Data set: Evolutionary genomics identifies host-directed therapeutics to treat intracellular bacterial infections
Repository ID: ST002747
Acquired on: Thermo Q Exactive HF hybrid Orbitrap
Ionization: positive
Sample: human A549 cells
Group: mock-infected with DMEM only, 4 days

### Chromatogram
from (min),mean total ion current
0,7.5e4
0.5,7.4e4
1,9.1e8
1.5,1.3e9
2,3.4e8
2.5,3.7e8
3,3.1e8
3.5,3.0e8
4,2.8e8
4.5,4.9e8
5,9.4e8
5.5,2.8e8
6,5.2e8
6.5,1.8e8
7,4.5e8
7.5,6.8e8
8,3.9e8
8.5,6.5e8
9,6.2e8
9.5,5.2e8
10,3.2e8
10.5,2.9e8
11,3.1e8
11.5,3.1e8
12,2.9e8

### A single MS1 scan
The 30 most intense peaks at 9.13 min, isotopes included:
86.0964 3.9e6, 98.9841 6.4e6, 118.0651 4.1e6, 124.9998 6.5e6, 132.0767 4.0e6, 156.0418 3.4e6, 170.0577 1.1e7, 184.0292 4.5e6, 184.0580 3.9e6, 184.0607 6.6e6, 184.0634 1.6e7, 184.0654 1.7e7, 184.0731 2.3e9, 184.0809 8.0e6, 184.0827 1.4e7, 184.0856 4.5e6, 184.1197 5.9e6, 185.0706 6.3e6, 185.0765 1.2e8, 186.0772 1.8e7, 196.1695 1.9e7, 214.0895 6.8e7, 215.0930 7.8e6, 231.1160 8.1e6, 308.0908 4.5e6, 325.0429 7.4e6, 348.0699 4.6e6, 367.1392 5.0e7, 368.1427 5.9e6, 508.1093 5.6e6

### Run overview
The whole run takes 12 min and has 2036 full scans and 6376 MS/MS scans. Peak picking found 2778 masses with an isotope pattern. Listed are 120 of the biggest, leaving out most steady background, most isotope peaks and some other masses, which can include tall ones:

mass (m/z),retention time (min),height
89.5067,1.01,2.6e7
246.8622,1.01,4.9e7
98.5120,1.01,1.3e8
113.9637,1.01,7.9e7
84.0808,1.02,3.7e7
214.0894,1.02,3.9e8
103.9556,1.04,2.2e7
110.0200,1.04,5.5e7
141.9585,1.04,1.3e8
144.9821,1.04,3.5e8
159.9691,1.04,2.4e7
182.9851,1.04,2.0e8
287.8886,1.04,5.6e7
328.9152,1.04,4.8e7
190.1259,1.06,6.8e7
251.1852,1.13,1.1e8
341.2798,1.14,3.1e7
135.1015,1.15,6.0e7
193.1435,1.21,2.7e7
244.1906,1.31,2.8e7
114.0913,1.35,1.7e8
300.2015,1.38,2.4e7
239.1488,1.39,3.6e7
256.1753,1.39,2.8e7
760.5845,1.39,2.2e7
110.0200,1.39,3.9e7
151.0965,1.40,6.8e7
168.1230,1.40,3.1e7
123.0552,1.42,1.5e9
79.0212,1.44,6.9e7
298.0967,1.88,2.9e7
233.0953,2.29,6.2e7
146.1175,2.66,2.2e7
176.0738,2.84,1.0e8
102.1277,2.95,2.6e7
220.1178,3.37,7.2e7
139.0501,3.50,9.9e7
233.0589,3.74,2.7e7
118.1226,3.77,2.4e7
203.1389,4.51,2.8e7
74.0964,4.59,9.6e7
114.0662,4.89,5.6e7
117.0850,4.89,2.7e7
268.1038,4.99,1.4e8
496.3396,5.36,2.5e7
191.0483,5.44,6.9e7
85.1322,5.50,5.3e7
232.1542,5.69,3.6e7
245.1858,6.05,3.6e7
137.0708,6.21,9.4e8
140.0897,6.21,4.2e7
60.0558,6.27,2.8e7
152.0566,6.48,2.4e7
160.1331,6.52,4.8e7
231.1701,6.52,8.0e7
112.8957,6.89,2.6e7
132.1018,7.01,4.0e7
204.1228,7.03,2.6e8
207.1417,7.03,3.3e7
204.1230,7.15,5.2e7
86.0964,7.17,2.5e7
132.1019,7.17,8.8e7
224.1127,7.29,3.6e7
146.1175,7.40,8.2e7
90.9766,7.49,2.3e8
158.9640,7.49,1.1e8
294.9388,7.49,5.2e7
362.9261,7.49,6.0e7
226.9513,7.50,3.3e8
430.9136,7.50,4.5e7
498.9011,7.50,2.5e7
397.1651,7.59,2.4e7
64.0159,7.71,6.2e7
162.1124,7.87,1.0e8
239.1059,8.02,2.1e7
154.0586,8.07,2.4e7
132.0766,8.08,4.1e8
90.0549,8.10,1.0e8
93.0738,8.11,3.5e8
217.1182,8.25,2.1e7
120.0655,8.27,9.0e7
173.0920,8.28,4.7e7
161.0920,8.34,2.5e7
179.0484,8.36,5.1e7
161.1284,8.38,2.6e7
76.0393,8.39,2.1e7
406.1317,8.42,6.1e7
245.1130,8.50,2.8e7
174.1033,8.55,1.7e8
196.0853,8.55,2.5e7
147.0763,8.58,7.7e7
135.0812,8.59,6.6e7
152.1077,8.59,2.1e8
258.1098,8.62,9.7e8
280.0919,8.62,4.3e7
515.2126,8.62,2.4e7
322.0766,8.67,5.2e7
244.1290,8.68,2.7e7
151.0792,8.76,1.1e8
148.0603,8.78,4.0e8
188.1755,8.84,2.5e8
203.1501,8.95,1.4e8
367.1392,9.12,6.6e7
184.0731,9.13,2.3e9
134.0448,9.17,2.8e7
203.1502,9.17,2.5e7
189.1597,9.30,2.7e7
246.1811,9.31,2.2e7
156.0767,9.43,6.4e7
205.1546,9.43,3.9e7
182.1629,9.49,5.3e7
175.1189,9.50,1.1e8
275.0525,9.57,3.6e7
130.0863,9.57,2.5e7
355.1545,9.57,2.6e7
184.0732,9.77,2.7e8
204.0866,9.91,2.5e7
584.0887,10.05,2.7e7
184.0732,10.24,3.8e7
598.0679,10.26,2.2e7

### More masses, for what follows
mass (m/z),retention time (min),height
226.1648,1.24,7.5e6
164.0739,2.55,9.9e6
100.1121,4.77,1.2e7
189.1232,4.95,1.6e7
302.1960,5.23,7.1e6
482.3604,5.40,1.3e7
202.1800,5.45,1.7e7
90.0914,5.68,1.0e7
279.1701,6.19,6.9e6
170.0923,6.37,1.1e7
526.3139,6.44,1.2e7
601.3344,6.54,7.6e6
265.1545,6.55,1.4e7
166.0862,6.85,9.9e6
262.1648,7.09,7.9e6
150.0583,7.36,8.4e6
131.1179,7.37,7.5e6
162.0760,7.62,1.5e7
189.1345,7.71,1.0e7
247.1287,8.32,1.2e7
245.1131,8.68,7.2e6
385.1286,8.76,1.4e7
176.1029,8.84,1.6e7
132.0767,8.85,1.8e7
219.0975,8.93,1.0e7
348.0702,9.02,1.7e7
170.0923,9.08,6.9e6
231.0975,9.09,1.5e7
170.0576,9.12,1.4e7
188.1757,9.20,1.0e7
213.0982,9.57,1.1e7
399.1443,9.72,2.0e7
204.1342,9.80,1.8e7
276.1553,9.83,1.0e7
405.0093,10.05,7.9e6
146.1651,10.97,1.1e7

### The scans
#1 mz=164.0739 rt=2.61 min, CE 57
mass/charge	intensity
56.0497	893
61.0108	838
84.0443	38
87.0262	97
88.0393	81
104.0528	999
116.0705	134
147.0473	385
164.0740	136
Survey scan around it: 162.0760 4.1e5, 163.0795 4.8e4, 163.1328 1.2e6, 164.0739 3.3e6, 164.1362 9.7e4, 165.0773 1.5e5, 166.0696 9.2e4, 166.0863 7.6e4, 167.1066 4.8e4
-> Putatively Methionine methyl ester (C6H13NO2S, [M+H]+): COC(=O)C(N)CCSC.
Peaks:
- m/z 164.0740 precursor
- m/z 147.0473 C6H11O2S+ loss of NH3
- m/z 116.0705 C5H10NO2+ loss of CH4S
- m/z 104.0528 C4H10NS+ loss of C2H4O2
- m/z 88.0393 C3H6NO2+ loss of C3H8S
- m/z 87.0262 C4H7S+ loss of C2H7NO2
- m/z 84.0443 C4H6NO+
- m/z 61.0108 C2H5S+
- m/z 56.0497 C3H6N+

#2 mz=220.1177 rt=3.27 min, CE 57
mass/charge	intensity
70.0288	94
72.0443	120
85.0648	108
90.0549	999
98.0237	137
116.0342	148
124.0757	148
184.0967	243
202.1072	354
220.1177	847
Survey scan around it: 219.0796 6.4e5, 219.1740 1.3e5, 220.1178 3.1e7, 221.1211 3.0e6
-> [M+H]+ of pantothenic acid (C9H17NO5); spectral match. CC(C)(CO)C(O)C(=O)NCCC(=O)O.
Peaks:
- m/z 220.1177 precursor
- m/z 202.1072 C9H16NO4+ loss of H2O
- m/z 184.0967 C9H14NO3+ loss of 2 H2O
- m/z 124.0757 C7H10NO+
- m/z 116.0342 C4H6NO3+ (*C(=O)NCCC(=O)O)
- m/z 98.0237 C4H4NO2+
- m/z 90.0549 C3H8NO2+
- m/z 85.0648 C5H9O+
- m/z 72.0443 C3H6NO+
- m/z 70.0288 C3H4NO+

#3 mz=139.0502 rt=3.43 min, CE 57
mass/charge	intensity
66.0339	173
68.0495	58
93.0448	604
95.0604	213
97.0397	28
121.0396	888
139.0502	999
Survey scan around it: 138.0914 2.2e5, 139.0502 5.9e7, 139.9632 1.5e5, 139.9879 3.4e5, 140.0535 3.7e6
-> Level 2: Urocanic acid | C6H6N2O2 | [M+H]+ | O=C(O)C=Cc1cnc[nH]1.
Peaks:
- m/z 139.0502 precursor
- m/z 121.0396 C6H5N2O+ loss of H2O
- m/z 97.0397 C4H5N2O+ loss of C2H2O
- m/z 95.0604 C5H7N2+ loss of CO2
- m/z 93.0448 C5H5N2+ loss of CH2O2
- m/z 68.0495 C4H6N+ loss of C2HNO2
- m/z 66.0339 C4H4N+ loss of C2H3NO2

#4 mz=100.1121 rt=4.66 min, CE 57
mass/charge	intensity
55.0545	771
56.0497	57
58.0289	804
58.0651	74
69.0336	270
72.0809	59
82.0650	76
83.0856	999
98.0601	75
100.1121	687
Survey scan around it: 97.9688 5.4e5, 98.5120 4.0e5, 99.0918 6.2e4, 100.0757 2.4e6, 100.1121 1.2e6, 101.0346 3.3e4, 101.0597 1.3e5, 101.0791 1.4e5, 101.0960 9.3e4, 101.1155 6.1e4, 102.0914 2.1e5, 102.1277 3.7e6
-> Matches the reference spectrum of Cyclohexylamine. Formula C6H13N, ion [M+H]+, structure NC1CCCCC1.
Peaks:
- m/z 100.1121 precursor
- m/z 83.0856 C6H11+ loss of NH3
- m/z 55.0545 C4H7+ loss of C2H7N

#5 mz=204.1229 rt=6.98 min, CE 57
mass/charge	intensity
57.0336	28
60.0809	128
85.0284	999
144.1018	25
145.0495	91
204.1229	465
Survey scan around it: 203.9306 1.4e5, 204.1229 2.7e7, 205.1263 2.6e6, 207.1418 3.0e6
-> Level 2: Acetylcarnitine | C9H17NO4 | [M+H]+ | CC(=O)OC(CC(=O)[O-])C[N+](C)(C)C No standard was run, so an isomer is possible.
Peaks:
- m/z 204.1229 precursor
- m/z 145.0495 C6H9O4+ loss of C3H9N
- m/z 144.1018 C7H14NO2+ loss of C2H4O2
- m/z 85.0284 C4H5O2+ acylcarnitine marker
- m/z 60.0809 C3H10N+ protonated trimethylamine
- m/z 57.0336 C3H5O+

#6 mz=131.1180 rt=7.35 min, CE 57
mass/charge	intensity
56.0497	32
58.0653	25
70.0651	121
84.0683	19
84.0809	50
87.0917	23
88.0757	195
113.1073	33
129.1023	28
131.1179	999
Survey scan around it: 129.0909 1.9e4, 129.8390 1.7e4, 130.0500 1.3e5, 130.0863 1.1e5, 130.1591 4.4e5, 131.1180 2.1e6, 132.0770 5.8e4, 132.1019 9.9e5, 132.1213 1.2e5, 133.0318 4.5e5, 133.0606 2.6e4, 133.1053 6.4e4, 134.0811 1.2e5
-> [M+H]+ of C6H14N2O. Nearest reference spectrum 1-Piperazineethanol, OCCN1CCNCC1; the fit is partial, so an isomer is as likely.
Peaks:
- m/z 131.1179 precursor
- m/z 113.1073 C6H13N2+ loss of H2O
- m/z 88.0757 C4H10NO+ loss of C2H5N
- m/z 84.0809 C5H10N+ loss of CH5NO
- m/z 70.0651 C4H8N+ loss of C2H7NO
- m/z 58.0653 C3H8N+ loss of C3H7NO
- m/z 56.0497 C3H6N+ loss of C3H9NO

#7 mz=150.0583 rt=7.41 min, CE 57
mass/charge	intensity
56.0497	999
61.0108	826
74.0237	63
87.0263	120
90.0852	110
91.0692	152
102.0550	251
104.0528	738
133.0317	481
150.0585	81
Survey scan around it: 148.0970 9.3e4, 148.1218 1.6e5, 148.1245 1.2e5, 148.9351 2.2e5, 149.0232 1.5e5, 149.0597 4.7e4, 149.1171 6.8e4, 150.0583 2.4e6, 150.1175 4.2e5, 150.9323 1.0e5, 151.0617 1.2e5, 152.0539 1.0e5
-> Neutral formula C5H11NO2S ([M+H]+); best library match Methionine, SMILES CSCCC(N)C(=O)O.
Peaks:
- m/z 150.0585 precursor
- m/z 133.0317 C5H9O2S+ loss of NH3
- m/z 104.0528 C4H10NS+ loss of CH2O2
- m/z 102.0550 C4H8NO2+ loss of CH4S
- m/z 87.0263 C4H7S+ loss of CH5NO2
- m/z 74.0237 C2H4NO2+ loss of C3H8S
- m/z 61.0108 C2H5S+ loss of C3H7NO2
- m/z 56.0497 C3H6N+ loss of C2H6O2S

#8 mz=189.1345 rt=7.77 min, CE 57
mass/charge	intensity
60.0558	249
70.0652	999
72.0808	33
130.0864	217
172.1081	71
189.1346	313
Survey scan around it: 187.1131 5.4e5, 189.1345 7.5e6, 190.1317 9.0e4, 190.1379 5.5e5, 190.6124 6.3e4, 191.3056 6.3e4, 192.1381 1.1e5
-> Likely Arginine methyl ester, COC(=O)C(N)CCCN=C(N)N or a close isomer (C7H16N4O2, [M+H]+). Estimated probability 0.82. Likely class: Carboxylic acids and derivatives.
Peaks:
- m/z 189.1346 precursor
- m/z 172.1081 C7H14N3O2+ loss of NH3
- m/z 130.0864 C6H12NO2+ loss of CH5N3
- m/z 70.0652 C4H8N+

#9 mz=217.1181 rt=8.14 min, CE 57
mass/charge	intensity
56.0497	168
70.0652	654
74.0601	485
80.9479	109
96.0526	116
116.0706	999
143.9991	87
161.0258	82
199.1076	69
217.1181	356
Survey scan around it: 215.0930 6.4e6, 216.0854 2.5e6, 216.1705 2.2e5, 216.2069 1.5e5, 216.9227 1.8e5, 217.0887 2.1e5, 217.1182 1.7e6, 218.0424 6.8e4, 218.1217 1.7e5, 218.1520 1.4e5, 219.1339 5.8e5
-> Tentative: H-thr-pro-oh (C9H16N2O4, [M+H]+), CC(O)C(N)C(=O)N1CCCC1C(=O)O, or a close isomer.
Peaks:
- m/z 217.1181 precursor
- m/z 199.1076 C9H15N2O3+ loss of H2O
- m/z 116.0706 C5H10NO2+
- m/z 74.0601 C3H8NO+
- m/z 70.0652 C4H8N+
- m/z 56.0497 C3H6N+

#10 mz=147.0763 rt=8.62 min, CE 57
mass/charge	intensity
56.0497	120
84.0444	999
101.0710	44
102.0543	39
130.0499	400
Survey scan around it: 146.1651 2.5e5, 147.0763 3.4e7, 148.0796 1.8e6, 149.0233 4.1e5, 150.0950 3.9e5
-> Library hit: Glutamine; C5H10N2O3; [M+H]+; N=C(O)CCC(N)C(=O)O. A positional isomer or stereoisomer could give the same spectrum.
Peaks:
- m/z 130.0499 C5H8NO3+ loss of NH3
- m/z 102.0543 C4H8NO2+ loss of CH3NO
- m/z 101.0710 C4H9N2O+ loss of CH2O2
- m/z 84.0444 C4H6NO+ loss of CH5NO2
- m/z 56.0497 C3H6N+ loss of C2H5NO3

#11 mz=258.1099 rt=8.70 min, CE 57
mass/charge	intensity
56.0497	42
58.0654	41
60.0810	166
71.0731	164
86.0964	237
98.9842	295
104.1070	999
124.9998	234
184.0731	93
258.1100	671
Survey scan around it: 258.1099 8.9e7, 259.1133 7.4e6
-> [M]+, C8H21NO6P, C[N+](C)(C)CCOP(=O)(O)OCC(O)CO, Glycero-3-phosphocholine [level 2].
Peaks:
- m/z 258.1100 precursor
- m/z 184.0731 C5H15NO4P+ loss of C3H6O2
- m/z 124.9998 C2H6O4P+
- m/z 104.1070 C5H14NO+
- m/z 98.9842 H4O4P+
- m/z 86.0964 C5H12N+
- m/z 60.0810 C3H10N+
- m/z 58.0654 C3H8N+
- m/z 56.0497 C3H6N+

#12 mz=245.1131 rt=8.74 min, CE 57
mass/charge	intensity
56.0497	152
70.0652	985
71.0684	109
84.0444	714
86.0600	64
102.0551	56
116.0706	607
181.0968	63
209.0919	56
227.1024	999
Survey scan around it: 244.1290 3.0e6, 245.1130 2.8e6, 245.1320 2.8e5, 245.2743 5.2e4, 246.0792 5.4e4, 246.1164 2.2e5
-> Tentatively Glu-Pro, NC(CCC(=O)O)C(=O)N1CCCC1C(=O)O or a related isomer (C10H16N2O5, [M+H]+). Estimated probability 0.68. Likely class: Carboxylic acids and derivatives.
Peaks:
- m/z 227.1024 C10H15N2O4+ loss of H2O
- m/z 209.0919 C10H13N2O3+ loss of 2 H2O
- m/z 181.0968 C9H13N2O2+ loss of CH2O2 + H2O
- m/z 116.0706 C5H10NO2+
- m/z 102.0551 C4H8NO2+
- m/z 86.0600 C4H8NO+
- m/z 84.0444 C4H6NO+
- m/z 70.0652 C4H8N+
- m/z 56.0497 C3H6N+

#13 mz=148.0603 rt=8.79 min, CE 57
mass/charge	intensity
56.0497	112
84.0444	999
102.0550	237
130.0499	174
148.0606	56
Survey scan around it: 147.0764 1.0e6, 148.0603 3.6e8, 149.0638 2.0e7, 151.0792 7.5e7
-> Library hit: glutamic acid; C5H9NO4; [M+H]+; O=C(O)CCC(N)C(=O)O.
Peaks:
- m/z 148.0606 precursor
- m/z 130.0499 C5H8NO3+ loss of H2O
- m/z 102.0550 C4H8NO2+ loss of CH2O2
- m/z 84.0444 C4H6NO+ loss of CH2O2 + H2O
- m/z 56.0497 C3H6N+ loss of C2H4O4

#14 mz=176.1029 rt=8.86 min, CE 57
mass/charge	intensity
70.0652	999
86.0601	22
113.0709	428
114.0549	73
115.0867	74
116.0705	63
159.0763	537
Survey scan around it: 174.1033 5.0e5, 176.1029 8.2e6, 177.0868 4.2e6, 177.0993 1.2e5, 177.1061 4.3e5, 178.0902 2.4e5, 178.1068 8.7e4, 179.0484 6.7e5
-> Putatively Citrulline (C6H13N3O3, [M+H]+): NC(=O)NCCCC(N)C(=O)O.
Peaks:
- m/z 159.0763 C6H11N2O3+ loss of NH3
- m/z 116.0705 C5H10NO2+ (*CCCC(N)C(=O)O)
- m/z 115.0867 C5H11N2O+ loss of CH3NO2
- m/z 114.0549 C5H8NO2+ loss of CH6N2O
- m/z 113.0709 C5H9N2O+ loss of CH5NO2
- m/z 70.0652 C4H8N+

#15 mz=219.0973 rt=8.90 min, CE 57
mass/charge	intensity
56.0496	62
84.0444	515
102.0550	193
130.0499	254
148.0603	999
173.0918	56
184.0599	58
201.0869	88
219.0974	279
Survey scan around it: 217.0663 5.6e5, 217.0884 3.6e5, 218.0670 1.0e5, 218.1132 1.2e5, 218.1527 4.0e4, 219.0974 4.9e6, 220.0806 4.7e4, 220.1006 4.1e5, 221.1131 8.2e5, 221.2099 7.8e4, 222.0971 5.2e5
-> Likely Alanine glutamate, CC(N)C(=O)NC(CCC(=O)O)C(=O)O or a close isomer (C8H14N2O5, [M+H]+). Estimated probability 0.82. Likely class: Carboxylic acids and derivatives.
Peaks:
- m/z 219.0974 precursor
- m/z 201.0869 C8H13N2O4+ loss of H2O
- m/z 184.0599 C8H10NO4+ loss of H2O + NH3
- m/z 173.0918 C7H13N2O3+ loss of CH2O2
- m/z 148.0603 C5H10NO4+ loss of C3H5NO
- m/z 130.0499 C5H8NO3+ loss of C3H7NO2
- m/z 102.0550 C4H8NO2+
- m/z 84.0444 C4H6NO+
- m/z 56.0496 C3H6N+

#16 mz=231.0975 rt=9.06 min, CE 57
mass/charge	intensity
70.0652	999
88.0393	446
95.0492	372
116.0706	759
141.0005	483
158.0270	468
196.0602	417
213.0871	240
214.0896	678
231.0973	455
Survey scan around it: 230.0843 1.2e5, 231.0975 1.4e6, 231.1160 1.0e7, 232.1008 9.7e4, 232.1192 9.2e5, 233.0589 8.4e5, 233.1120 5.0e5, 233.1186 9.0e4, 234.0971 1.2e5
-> Tentatively Aspartyl-proline, NC(CC(=O)O)C(=O)N1CCCC1C(=O)O or a related isomer (C9H14N2O5, [M+H]+). Estimated probability 0.68. Likely class: Carboxylic acids and derivatives. The spectrum may be mixed.
Peaks:
- m/z 231.0973 precursor
- m/z 213.0871 C9H13N2O4+ loss of H2O
- m/z 196.0602 C9H10NO4+ loss of H2O + NH3
- m/z 116.0706 C5H10NO2+
- m/z 95.0492 C6H7O+
- m/z 88.0393 C3H6NO2+
- m/z 70.0652 C4H8N+

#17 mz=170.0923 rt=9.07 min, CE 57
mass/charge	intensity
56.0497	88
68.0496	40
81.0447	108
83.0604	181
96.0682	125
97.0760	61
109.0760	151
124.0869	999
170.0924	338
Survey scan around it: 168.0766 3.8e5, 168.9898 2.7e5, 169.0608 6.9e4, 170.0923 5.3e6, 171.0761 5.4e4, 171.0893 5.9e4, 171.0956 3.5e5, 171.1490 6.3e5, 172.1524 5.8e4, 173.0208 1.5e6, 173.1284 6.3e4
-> Likely 1-Methyl-L-histidine, Cn1cnc(CC(N)C(=O)O)c1 (C7H11N3O2, [M+H]+). Estimated probability 0.88.
Peaks:
- m/z 170.0924 precursor
- m/z 124.0869 C6H10N3+ loss of CH2O2
- m/z 109.0760 C6H9N2+ loss of CH3NO2
- m/z 97.0760 C5H9N2+ (*Cc1cn(C)cn1)
- m/z 83.0604 C4H7N2+ (*c1cn(C)cn1)
- m/z 81.0447 C4H5N2+ (*c1cn(C)cn1)
- m/z 56.0497 C3H6N+
Possible structures for C7H11N3O2 [M+H]+ (probability):
- 1-Methyl-L-histidine, Cn1cnc(CC(N)C(=O)O)c1, p=0.88
- not listed, p=0.12

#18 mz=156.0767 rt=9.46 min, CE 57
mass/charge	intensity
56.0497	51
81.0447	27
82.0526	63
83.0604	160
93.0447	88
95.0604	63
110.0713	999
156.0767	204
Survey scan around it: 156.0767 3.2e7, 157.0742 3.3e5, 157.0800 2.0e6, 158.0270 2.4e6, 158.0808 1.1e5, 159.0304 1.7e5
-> Putatively histidine (C6H9N3O2, [M+H]+): NC(Cc1c[nH]cn1)C(=O)O Regioisomers cannot be ruled out by MS2.
Peaks:
- m/z 156.0767 precursor
- m/z 110.0713 C5H8N3+ histidine immonium
- m/z 95.0604 C5H7N2+ loss of CH3NO2
- m/z 93.0447 C5H5N2+ loss of CH5NO2
- m/z 83.0604 C4H7N2+ (*Cc1c[nH]cn1)
- m/z 81.0447 C4H5N2+ (*Cc1c[nH]cn1)
- m/z 56.0497 C3H6N+

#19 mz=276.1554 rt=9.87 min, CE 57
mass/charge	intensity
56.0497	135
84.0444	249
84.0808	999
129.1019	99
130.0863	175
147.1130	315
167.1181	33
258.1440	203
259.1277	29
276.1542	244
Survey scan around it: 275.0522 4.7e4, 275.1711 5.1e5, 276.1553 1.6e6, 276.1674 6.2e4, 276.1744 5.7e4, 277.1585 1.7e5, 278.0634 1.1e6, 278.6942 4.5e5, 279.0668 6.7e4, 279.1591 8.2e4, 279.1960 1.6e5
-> [M+H]+ of C11H21N3O5; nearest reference NC(CCCCNC(=O)CCC(N)C(=O)O)C(=O)O, or a close isomer.
Peaks:
- m/z 276.1542 precursor
- m/z 258.1440 C11H20N3O4+ loss of H2O
- m/z 167.1181 C9H15N2O+
- m/z 147.1130 C6H15N2O2+
- m/z 130.0863 C6H12NO2+
- m/z 129.1019 C6H13N2O+
- m/z 84.0808 C5H10N+
- m/z 84.0444 C4H6NO+
- m/z 56.0497 C3H6N+

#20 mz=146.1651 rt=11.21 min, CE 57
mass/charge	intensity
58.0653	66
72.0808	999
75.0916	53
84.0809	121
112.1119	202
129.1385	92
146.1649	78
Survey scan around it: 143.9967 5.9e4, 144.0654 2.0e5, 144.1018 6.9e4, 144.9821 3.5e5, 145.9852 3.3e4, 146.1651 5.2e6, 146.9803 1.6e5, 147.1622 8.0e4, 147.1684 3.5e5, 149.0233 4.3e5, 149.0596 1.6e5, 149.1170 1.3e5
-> Putatively spermidine (C7H19N3, [M+H]+): NCCCCNCCCN.
Peaks:
- m/z 146.1649 precursor
- m/z 129.1385 C7H17N2+ loss of NH3
- m/z 75.0916 C3H11N2+ loss of C4H9N
- m/z 72.0808 C4H10N+ (*CCCCN)
- m/z 58.0653 C3H8N+ loss of C4H12N2

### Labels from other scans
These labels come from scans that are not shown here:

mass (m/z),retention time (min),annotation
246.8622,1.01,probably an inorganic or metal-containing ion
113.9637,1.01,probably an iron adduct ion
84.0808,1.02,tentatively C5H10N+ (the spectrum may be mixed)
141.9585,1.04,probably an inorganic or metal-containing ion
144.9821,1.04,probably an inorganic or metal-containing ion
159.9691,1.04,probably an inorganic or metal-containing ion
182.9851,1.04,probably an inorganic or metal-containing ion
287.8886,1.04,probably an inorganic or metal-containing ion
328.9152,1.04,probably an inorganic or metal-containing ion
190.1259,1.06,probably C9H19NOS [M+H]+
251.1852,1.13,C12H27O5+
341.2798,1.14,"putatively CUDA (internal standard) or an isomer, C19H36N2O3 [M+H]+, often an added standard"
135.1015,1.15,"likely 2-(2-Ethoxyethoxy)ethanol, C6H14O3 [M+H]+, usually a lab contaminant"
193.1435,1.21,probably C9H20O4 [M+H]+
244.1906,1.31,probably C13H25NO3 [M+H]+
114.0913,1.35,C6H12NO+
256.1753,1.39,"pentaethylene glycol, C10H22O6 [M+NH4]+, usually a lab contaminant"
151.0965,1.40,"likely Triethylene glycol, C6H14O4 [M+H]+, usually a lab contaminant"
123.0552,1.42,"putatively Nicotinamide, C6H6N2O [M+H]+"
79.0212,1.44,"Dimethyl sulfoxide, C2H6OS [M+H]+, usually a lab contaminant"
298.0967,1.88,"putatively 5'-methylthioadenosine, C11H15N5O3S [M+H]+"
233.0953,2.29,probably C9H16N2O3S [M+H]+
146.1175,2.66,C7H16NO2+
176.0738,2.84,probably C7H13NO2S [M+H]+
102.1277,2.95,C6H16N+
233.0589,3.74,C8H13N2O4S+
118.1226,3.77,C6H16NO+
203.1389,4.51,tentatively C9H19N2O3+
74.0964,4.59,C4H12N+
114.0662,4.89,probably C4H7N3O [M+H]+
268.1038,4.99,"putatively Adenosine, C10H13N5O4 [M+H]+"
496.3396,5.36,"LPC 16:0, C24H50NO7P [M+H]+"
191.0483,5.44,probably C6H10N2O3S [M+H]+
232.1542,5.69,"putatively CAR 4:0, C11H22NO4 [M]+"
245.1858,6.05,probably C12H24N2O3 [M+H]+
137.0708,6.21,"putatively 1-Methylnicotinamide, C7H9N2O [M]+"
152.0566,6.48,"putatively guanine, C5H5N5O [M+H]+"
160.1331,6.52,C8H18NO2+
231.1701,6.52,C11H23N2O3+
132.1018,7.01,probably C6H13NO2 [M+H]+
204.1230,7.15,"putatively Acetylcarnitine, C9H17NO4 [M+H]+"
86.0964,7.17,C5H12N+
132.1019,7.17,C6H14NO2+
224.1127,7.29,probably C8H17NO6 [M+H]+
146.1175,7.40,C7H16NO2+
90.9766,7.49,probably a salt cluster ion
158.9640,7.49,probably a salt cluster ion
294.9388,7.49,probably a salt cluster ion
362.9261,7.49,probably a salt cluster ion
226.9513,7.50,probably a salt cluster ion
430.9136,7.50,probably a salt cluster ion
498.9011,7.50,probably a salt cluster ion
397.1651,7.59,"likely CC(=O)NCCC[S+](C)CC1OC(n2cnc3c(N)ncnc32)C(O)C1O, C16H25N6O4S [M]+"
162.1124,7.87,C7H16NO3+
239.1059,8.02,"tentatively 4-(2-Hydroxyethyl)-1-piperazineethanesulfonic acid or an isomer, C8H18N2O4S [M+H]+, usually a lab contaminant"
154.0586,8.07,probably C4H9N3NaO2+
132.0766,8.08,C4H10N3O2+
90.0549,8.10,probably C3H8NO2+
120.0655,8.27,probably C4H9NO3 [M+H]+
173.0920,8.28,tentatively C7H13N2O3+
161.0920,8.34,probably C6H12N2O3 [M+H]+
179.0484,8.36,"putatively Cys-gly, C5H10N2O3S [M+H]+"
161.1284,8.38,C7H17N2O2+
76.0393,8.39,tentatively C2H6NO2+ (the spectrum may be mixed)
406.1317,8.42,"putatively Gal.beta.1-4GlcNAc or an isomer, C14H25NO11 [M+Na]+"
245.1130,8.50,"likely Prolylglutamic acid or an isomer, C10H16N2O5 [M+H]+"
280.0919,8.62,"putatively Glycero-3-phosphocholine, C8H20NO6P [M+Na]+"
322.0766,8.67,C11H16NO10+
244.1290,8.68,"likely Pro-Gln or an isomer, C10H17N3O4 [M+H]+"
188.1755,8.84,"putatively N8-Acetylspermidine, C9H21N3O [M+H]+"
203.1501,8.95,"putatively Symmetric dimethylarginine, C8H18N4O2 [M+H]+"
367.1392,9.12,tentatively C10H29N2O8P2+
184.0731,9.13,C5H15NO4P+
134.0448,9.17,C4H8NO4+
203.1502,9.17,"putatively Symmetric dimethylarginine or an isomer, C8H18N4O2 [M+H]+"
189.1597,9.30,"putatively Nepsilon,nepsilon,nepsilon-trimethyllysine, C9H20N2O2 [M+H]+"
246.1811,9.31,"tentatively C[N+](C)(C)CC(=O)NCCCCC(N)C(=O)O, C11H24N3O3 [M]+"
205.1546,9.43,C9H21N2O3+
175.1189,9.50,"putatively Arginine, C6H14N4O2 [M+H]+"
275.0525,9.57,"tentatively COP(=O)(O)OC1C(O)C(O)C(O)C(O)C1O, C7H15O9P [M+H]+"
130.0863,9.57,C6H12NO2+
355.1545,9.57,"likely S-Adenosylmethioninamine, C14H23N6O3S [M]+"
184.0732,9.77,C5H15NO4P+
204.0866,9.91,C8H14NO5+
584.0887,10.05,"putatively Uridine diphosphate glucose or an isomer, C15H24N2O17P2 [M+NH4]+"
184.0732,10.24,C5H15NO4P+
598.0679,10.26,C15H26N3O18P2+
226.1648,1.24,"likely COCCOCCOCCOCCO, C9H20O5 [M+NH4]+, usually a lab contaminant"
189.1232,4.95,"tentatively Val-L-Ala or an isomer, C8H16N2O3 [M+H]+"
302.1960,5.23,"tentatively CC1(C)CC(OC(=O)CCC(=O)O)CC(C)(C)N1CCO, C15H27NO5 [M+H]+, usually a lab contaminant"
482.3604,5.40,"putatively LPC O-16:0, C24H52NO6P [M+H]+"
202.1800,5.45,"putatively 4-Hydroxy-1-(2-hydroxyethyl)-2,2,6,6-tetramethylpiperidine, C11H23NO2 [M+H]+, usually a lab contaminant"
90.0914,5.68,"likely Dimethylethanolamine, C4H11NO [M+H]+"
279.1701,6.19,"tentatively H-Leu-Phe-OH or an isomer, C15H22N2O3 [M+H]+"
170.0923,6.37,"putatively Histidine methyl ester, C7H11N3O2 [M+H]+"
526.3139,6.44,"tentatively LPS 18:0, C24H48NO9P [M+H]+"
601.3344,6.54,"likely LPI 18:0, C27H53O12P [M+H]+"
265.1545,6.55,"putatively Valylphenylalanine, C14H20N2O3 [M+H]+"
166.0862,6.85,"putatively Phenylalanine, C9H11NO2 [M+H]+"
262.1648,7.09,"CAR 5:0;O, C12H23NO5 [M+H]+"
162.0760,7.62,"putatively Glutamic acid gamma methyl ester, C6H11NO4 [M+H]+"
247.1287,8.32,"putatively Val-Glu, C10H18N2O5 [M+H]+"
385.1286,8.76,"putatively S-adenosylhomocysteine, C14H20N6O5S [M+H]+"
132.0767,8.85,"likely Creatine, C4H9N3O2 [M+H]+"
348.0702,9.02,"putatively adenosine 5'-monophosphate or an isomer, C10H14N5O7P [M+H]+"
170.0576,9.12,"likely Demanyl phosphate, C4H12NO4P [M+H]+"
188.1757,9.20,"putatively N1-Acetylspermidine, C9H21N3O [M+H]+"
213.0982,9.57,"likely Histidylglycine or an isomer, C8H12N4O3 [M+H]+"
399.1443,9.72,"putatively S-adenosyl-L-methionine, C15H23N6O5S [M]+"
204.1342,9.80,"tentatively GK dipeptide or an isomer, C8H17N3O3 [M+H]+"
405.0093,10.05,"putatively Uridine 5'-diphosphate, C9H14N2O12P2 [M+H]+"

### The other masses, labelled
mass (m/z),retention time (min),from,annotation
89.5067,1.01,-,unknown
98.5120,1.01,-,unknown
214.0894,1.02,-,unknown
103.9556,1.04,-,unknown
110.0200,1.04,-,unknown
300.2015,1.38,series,"probably an ethoxylated polymer, one of a series 44.026 Da apart in neutral mass"
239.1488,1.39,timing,"probably [M+H]+ of the molecule that gives 256.1753 (pentaethylene glycol), usually a lab contaminant"
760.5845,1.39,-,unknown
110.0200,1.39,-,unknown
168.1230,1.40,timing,"probably [M+NH4]+ of the molecule that gives 151.0965 (likely Triethylene glycol), usually a lab contaminant"
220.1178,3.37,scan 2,"putatively pantothenic acid, C9H17NO5 [M+H]+"
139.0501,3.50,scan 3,"putatively Urocanic acid, C6H6N2O2 [M+H]+"
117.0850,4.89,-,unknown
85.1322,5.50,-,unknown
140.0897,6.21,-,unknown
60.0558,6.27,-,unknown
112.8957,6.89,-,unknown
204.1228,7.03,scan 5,"putatively Acetylcarnitine, C9H17NO4 [M+H]+"
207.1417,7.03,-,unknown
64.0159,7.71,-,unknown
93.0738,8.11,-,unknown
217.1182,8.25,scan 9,"tentatively H-thr-pro-oh or an isomer, C9H16N2O4 [M+H]+"
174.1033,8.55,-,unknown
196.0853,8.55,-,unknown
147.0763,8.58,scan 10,"putatively Glutamine, C5H10N2O3 [M+H]+"
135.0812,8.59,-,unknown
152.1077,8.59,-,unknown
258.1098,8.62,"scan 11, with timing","putatively Glycero-3-phosphocholine, C8H21NO6P [M]+, though it may just be [M+H]+ of the molecule that gives 280.0919 (putatively Glycero-3-phosphocholine)"
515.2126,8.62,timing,probably [2M+H]+ of the molecule that gives 280.0919 (putatively Glycero-3-phosphocholine)
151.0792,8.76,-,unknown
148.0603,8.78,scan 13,"putatively glutamic acid, C5H9NO4 [M+H]+"
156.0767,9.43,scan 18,"putatively histidine, C6H9N3O2 [M+H]+"
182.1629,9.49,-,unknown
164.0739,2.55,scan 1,"putatively Methionine methyl ester, C6H13NO2S [M+H]+"
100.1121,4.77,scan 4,"putatively Cyclohexylamine, C6H13N [M+H]+, usually a lab contaminant"
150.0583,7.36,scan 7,"putatively Methionine, C5H11NO2S [M+H]+"
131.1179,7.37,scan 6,"tentatively 1-Piperazineethanol or an isomer, C6H14N2O [M+H]+, usually a lab contaminant"
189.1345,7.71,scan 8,"likely Arginine methyl ester or an isomer, C7H16N4O2 [M+H]+"
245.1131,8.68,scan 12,"tentatively Glu-Pro or an isomer, C10H16N2O5 [M+H]+"
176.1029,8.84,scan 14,"putatively Citrulline, C6H13N3O3 [M+H]+"
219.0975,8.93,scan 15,"likely Alanine glutamate or an isomer, C8H14N2O5 [M+H]+"
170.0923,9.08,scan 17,"likely 1-Methyl-L-histidine, C7H11N3O2 [M+H]+"
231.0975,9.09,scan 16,"tentatively Aspartyl-proline or an isomer, C9H14N2O5 [M+H]+ (the spectrum may be mixed)"
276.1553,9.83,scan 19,"tentatively NC(CCCCNC(=O)CCC(N)C(=O)O)C(=O)O or an isomer, C11H21N3O5 [M+H]+"
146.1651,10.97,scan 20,"putatively spermidine, C7H19N3 [M+H]+"

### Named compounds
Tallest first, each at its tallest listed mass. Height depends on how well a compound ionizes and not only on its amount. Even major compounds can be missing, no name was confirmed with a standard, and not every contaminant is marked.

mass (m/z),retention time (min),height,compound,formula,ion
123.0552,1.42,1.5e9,putatively Nicotinamide,C6H6N2O,[M+H]+
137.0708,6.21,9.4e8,putatively 1-Methylnicotinamide,C7H9N2O,[M]+
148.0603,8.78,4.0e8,putatively glutamic acid,C5H9NO4,[M+H]+
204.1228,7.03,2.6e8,putatively Acetylcarnitine,C9H17NO4,[M+H]+
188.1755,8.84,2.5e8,putatively N8-Acetylspermidine,C9H21N3O,[M+H]+
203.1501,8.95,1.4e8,putatively Symmetric dimethylarginine,C8H18N4O2,[M+H]+
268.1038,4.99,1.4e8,putatively Adenosine,C10H13N5O4,[M+H]+
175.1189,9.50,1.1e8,putatively Arginine,C6H14N4O2,[M+H]+
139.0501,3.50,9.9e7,putatively Urocanic acid,C6H6N2O2,[M+H]+
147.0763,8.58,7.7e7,putatively Glutamine,C5H10N2O3,[M+H]+
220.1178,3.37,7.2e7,putatively pantothenic acid,C9H17NO5,[M+H]+
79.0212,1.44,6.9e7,"Dimethyl sulfoxide, usually a lab contaminant",C2H6OS,[M+H]+
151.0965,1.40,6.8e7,"likely Triethylene glycol, usually a lab contaminant",C6H14O4,[M+H]+
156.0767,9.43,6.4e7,putatively histidine,C6H9N3O2,[M+H]+
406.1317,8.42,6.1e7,putatively Gal.beta.1-4GlcNAc or an isomer,C14H25NO11,[M+Na]+
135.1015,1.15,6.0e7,"likely 2-(2-Ethoxyethoxy)ethanol, usually a lab contaminant",C6H14O3,[M+H]+
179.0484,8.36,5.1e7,putatively Cys-gly,C5H10N2O3S,[M+H]+
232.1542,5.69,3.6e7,putatively CAR 4:0,C11H22NO4,[M]+
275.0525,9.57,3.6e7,tentatively COP(=O)(O)OC1C(O)C(O)C(O)C(O)C1O,C7H15O9P,[M+H]+
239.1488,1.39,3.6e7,"pentaethylene glycol, usually a lab contaminant",C10H22O6,probably [M+H]+
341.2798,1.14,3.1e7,"putatively CUDA (internal standard) or an isomer, often an added standard",C19H36N2O3,[M+H]+
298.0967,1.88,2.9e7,putatively 5'-methylthioadenosine,C11H15N5O3S,[M+H]+
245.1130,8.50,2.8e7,likely Prolylglutamic acid or an isomer,C10H16N2O5,[M+H]+
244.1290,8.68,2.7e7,likely Pro-Gln or an isomer,C10H17N3O4,[M+H]+
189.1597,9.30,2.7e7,"putatively Nepsilon,nepsilon,nepsilon-trimethyllysine",C9H20N2O2,[M+H]+
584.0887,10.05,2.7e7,putatively Uridine diphosphate glucose or an isomer,C15H24N2O17P2,[M+NH4]+
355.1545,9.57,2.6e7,likely S-Adenosylmethioninamine,C14H23N6O3S,[M]+
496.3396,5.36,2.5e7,LPC 16:0,C24H50NO7P,[M+H]+
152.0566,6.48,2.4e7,putatively guanine,C5H5N5O,[M+H]+
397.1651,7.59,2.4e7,likely CC(=O)NCCC[S+](C)CC1OC(n2cnc3c(N)ncnc32)C(O)C1O,C16H25N6O4S,[M]+
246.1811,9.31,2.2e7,tentatively C[N+](C)(C)CC(=O)NCCCCC(N)C(=O)O,C11H24N3O3,[M]+
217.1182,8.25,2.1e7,tentatively H-thr-pro-oh or an isomer,C9H16N2O4,[M+H]+
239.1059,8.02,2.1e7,"tentatively 4-(2-Hydroxyethyl)-1-piperazineethanesulfonic acid or an isomer, usually a lab contaminant",C8H18N2O4S,[M+H]+
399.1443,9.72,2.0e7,putatively S-adenosyl-L-methionine,C15H23N6O5S,[M]+
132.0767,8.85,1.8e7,likely Creatine,C4H9N3O2,[M+H]+
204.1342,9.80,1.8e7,tentatively GK dipeptide or an isomer,C8H17N3O3,[M+H]+
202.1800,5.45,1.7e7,"putatively 4-Hydroxy-1-(2-hydroxyethyl)-2,2,6,6-tetramethylpiperidine, usually a lab contaminant",C11H23NO2,[M+H]+
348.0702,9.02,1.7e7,putatively adenosine 5'-monophosphate or an isomer,C10H14N5O7P,[M+H]+
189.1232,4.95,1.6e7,tentatively Val-L-Ala or an isomer,C8H16N2O3,[M+H]+
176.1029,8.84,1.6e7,putatively Citrulline,C6H13N3O3,[M+H]+
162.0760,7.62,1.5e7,putatively Glutamic acid gamma methyl ester,C6H11NO4,[M+H]+
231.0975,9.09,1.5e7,tentatively Aspartyl-proline or an isomer (the spectrum may be mixed),C9H14N2O5,[M+H]+
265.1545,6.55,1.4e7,putatively Valylphenylalanine,C14H20N2O3,[M+H]+
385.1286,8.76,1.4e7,putatively S-adenosylhomocysteine,C14H20N6O5S,[M+H]+
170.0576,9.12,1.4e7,likely Demanyl phosphate,C4H12NO4P,[M+H]+
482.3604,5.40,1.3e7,putatively LPC O-16:0,C24H52NO6P,[M+H]+
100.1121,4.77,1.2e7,"putatively Cyclohexylamine, usually a lab contaminant",C6H13N,[M+H]+
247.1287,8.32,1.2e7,putatively Val-Glu,C10H18N2O5,[M+H]+
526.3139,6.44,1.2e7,tentatively LPS 18:0,C24H48NO9P,[M+H]+
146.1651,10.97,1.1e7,putatively spermidine,C7H19N3,[M+H]+
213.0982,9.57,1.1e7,likely Histidylglycine or an isomer,C8H12N4O3,[M+H]+
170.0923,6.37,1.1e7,putatively Histidine methyl ester,C7H11N3O2,[M+H]+
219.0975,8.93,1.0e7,likely Alanine glutamate or an isomer,C8H14N2O5,[M+H]+
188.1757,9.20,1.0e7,putatively N1-Acetylspermidine,C9H21N3O,[M+H]+
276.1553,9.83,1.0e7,tentatively NC(CCCCNC(=O)CCC(N)C(=O)O)C(=O)O or an isomer,C11H21N3O5,[M+H]+
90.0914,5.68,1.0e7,likely Dimethylethanolamine,C4H11NO,[M+H]+
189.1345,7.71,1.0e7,likely Arginine methyl ester or an isomer,C7H16N4O2,[M+H]+
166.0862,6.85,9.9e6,putatively Phenylalanine,C9H11NO2,[M+H]+
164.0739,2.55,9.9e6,putatively Methionine methyl ester,C6H13NO2S,[M+H]+
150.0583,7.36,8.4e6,putatively Methionine,C5H11NO2S,[M+H]+
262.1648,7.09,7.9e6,CAR 5:0;O,C12H23NO5,[M+H]+
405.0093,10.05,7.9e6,putatively Uridine 5'-diphosphate,C9H14N2O12P2,[M+H]+
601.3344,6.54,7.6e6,likely LPI 18:0,C27H53O12P,[M+H]+
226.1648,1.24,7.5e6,"likely COCCOCCOCCOCCO, usually a lab contaminant",C9H20O5,[M+NH4]+
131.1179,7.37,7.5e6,"tentatively 1-Piperazineethanol or an isomer, usually a lab contaminant",C6H14N2O,[M+H]+
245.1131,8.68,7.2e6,tentatively Glu-Pro or an isomer,C10H16N2O5,[M+H]+
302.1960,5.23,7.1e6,"tentatively CC1(C)CC(OC(=O)CCC(=O)O)CC(C)(C)N1CCO, usually a lab contaminant",C15H27NO5,[M+H]+
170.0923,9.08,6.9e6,likely 1-Methyl-L-histidine,C7H11N3O2,[M+H]+
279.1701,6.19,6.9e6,tentatively H-Leu-Phe-OH or an isomer,C15H22N2O3,[M+H]+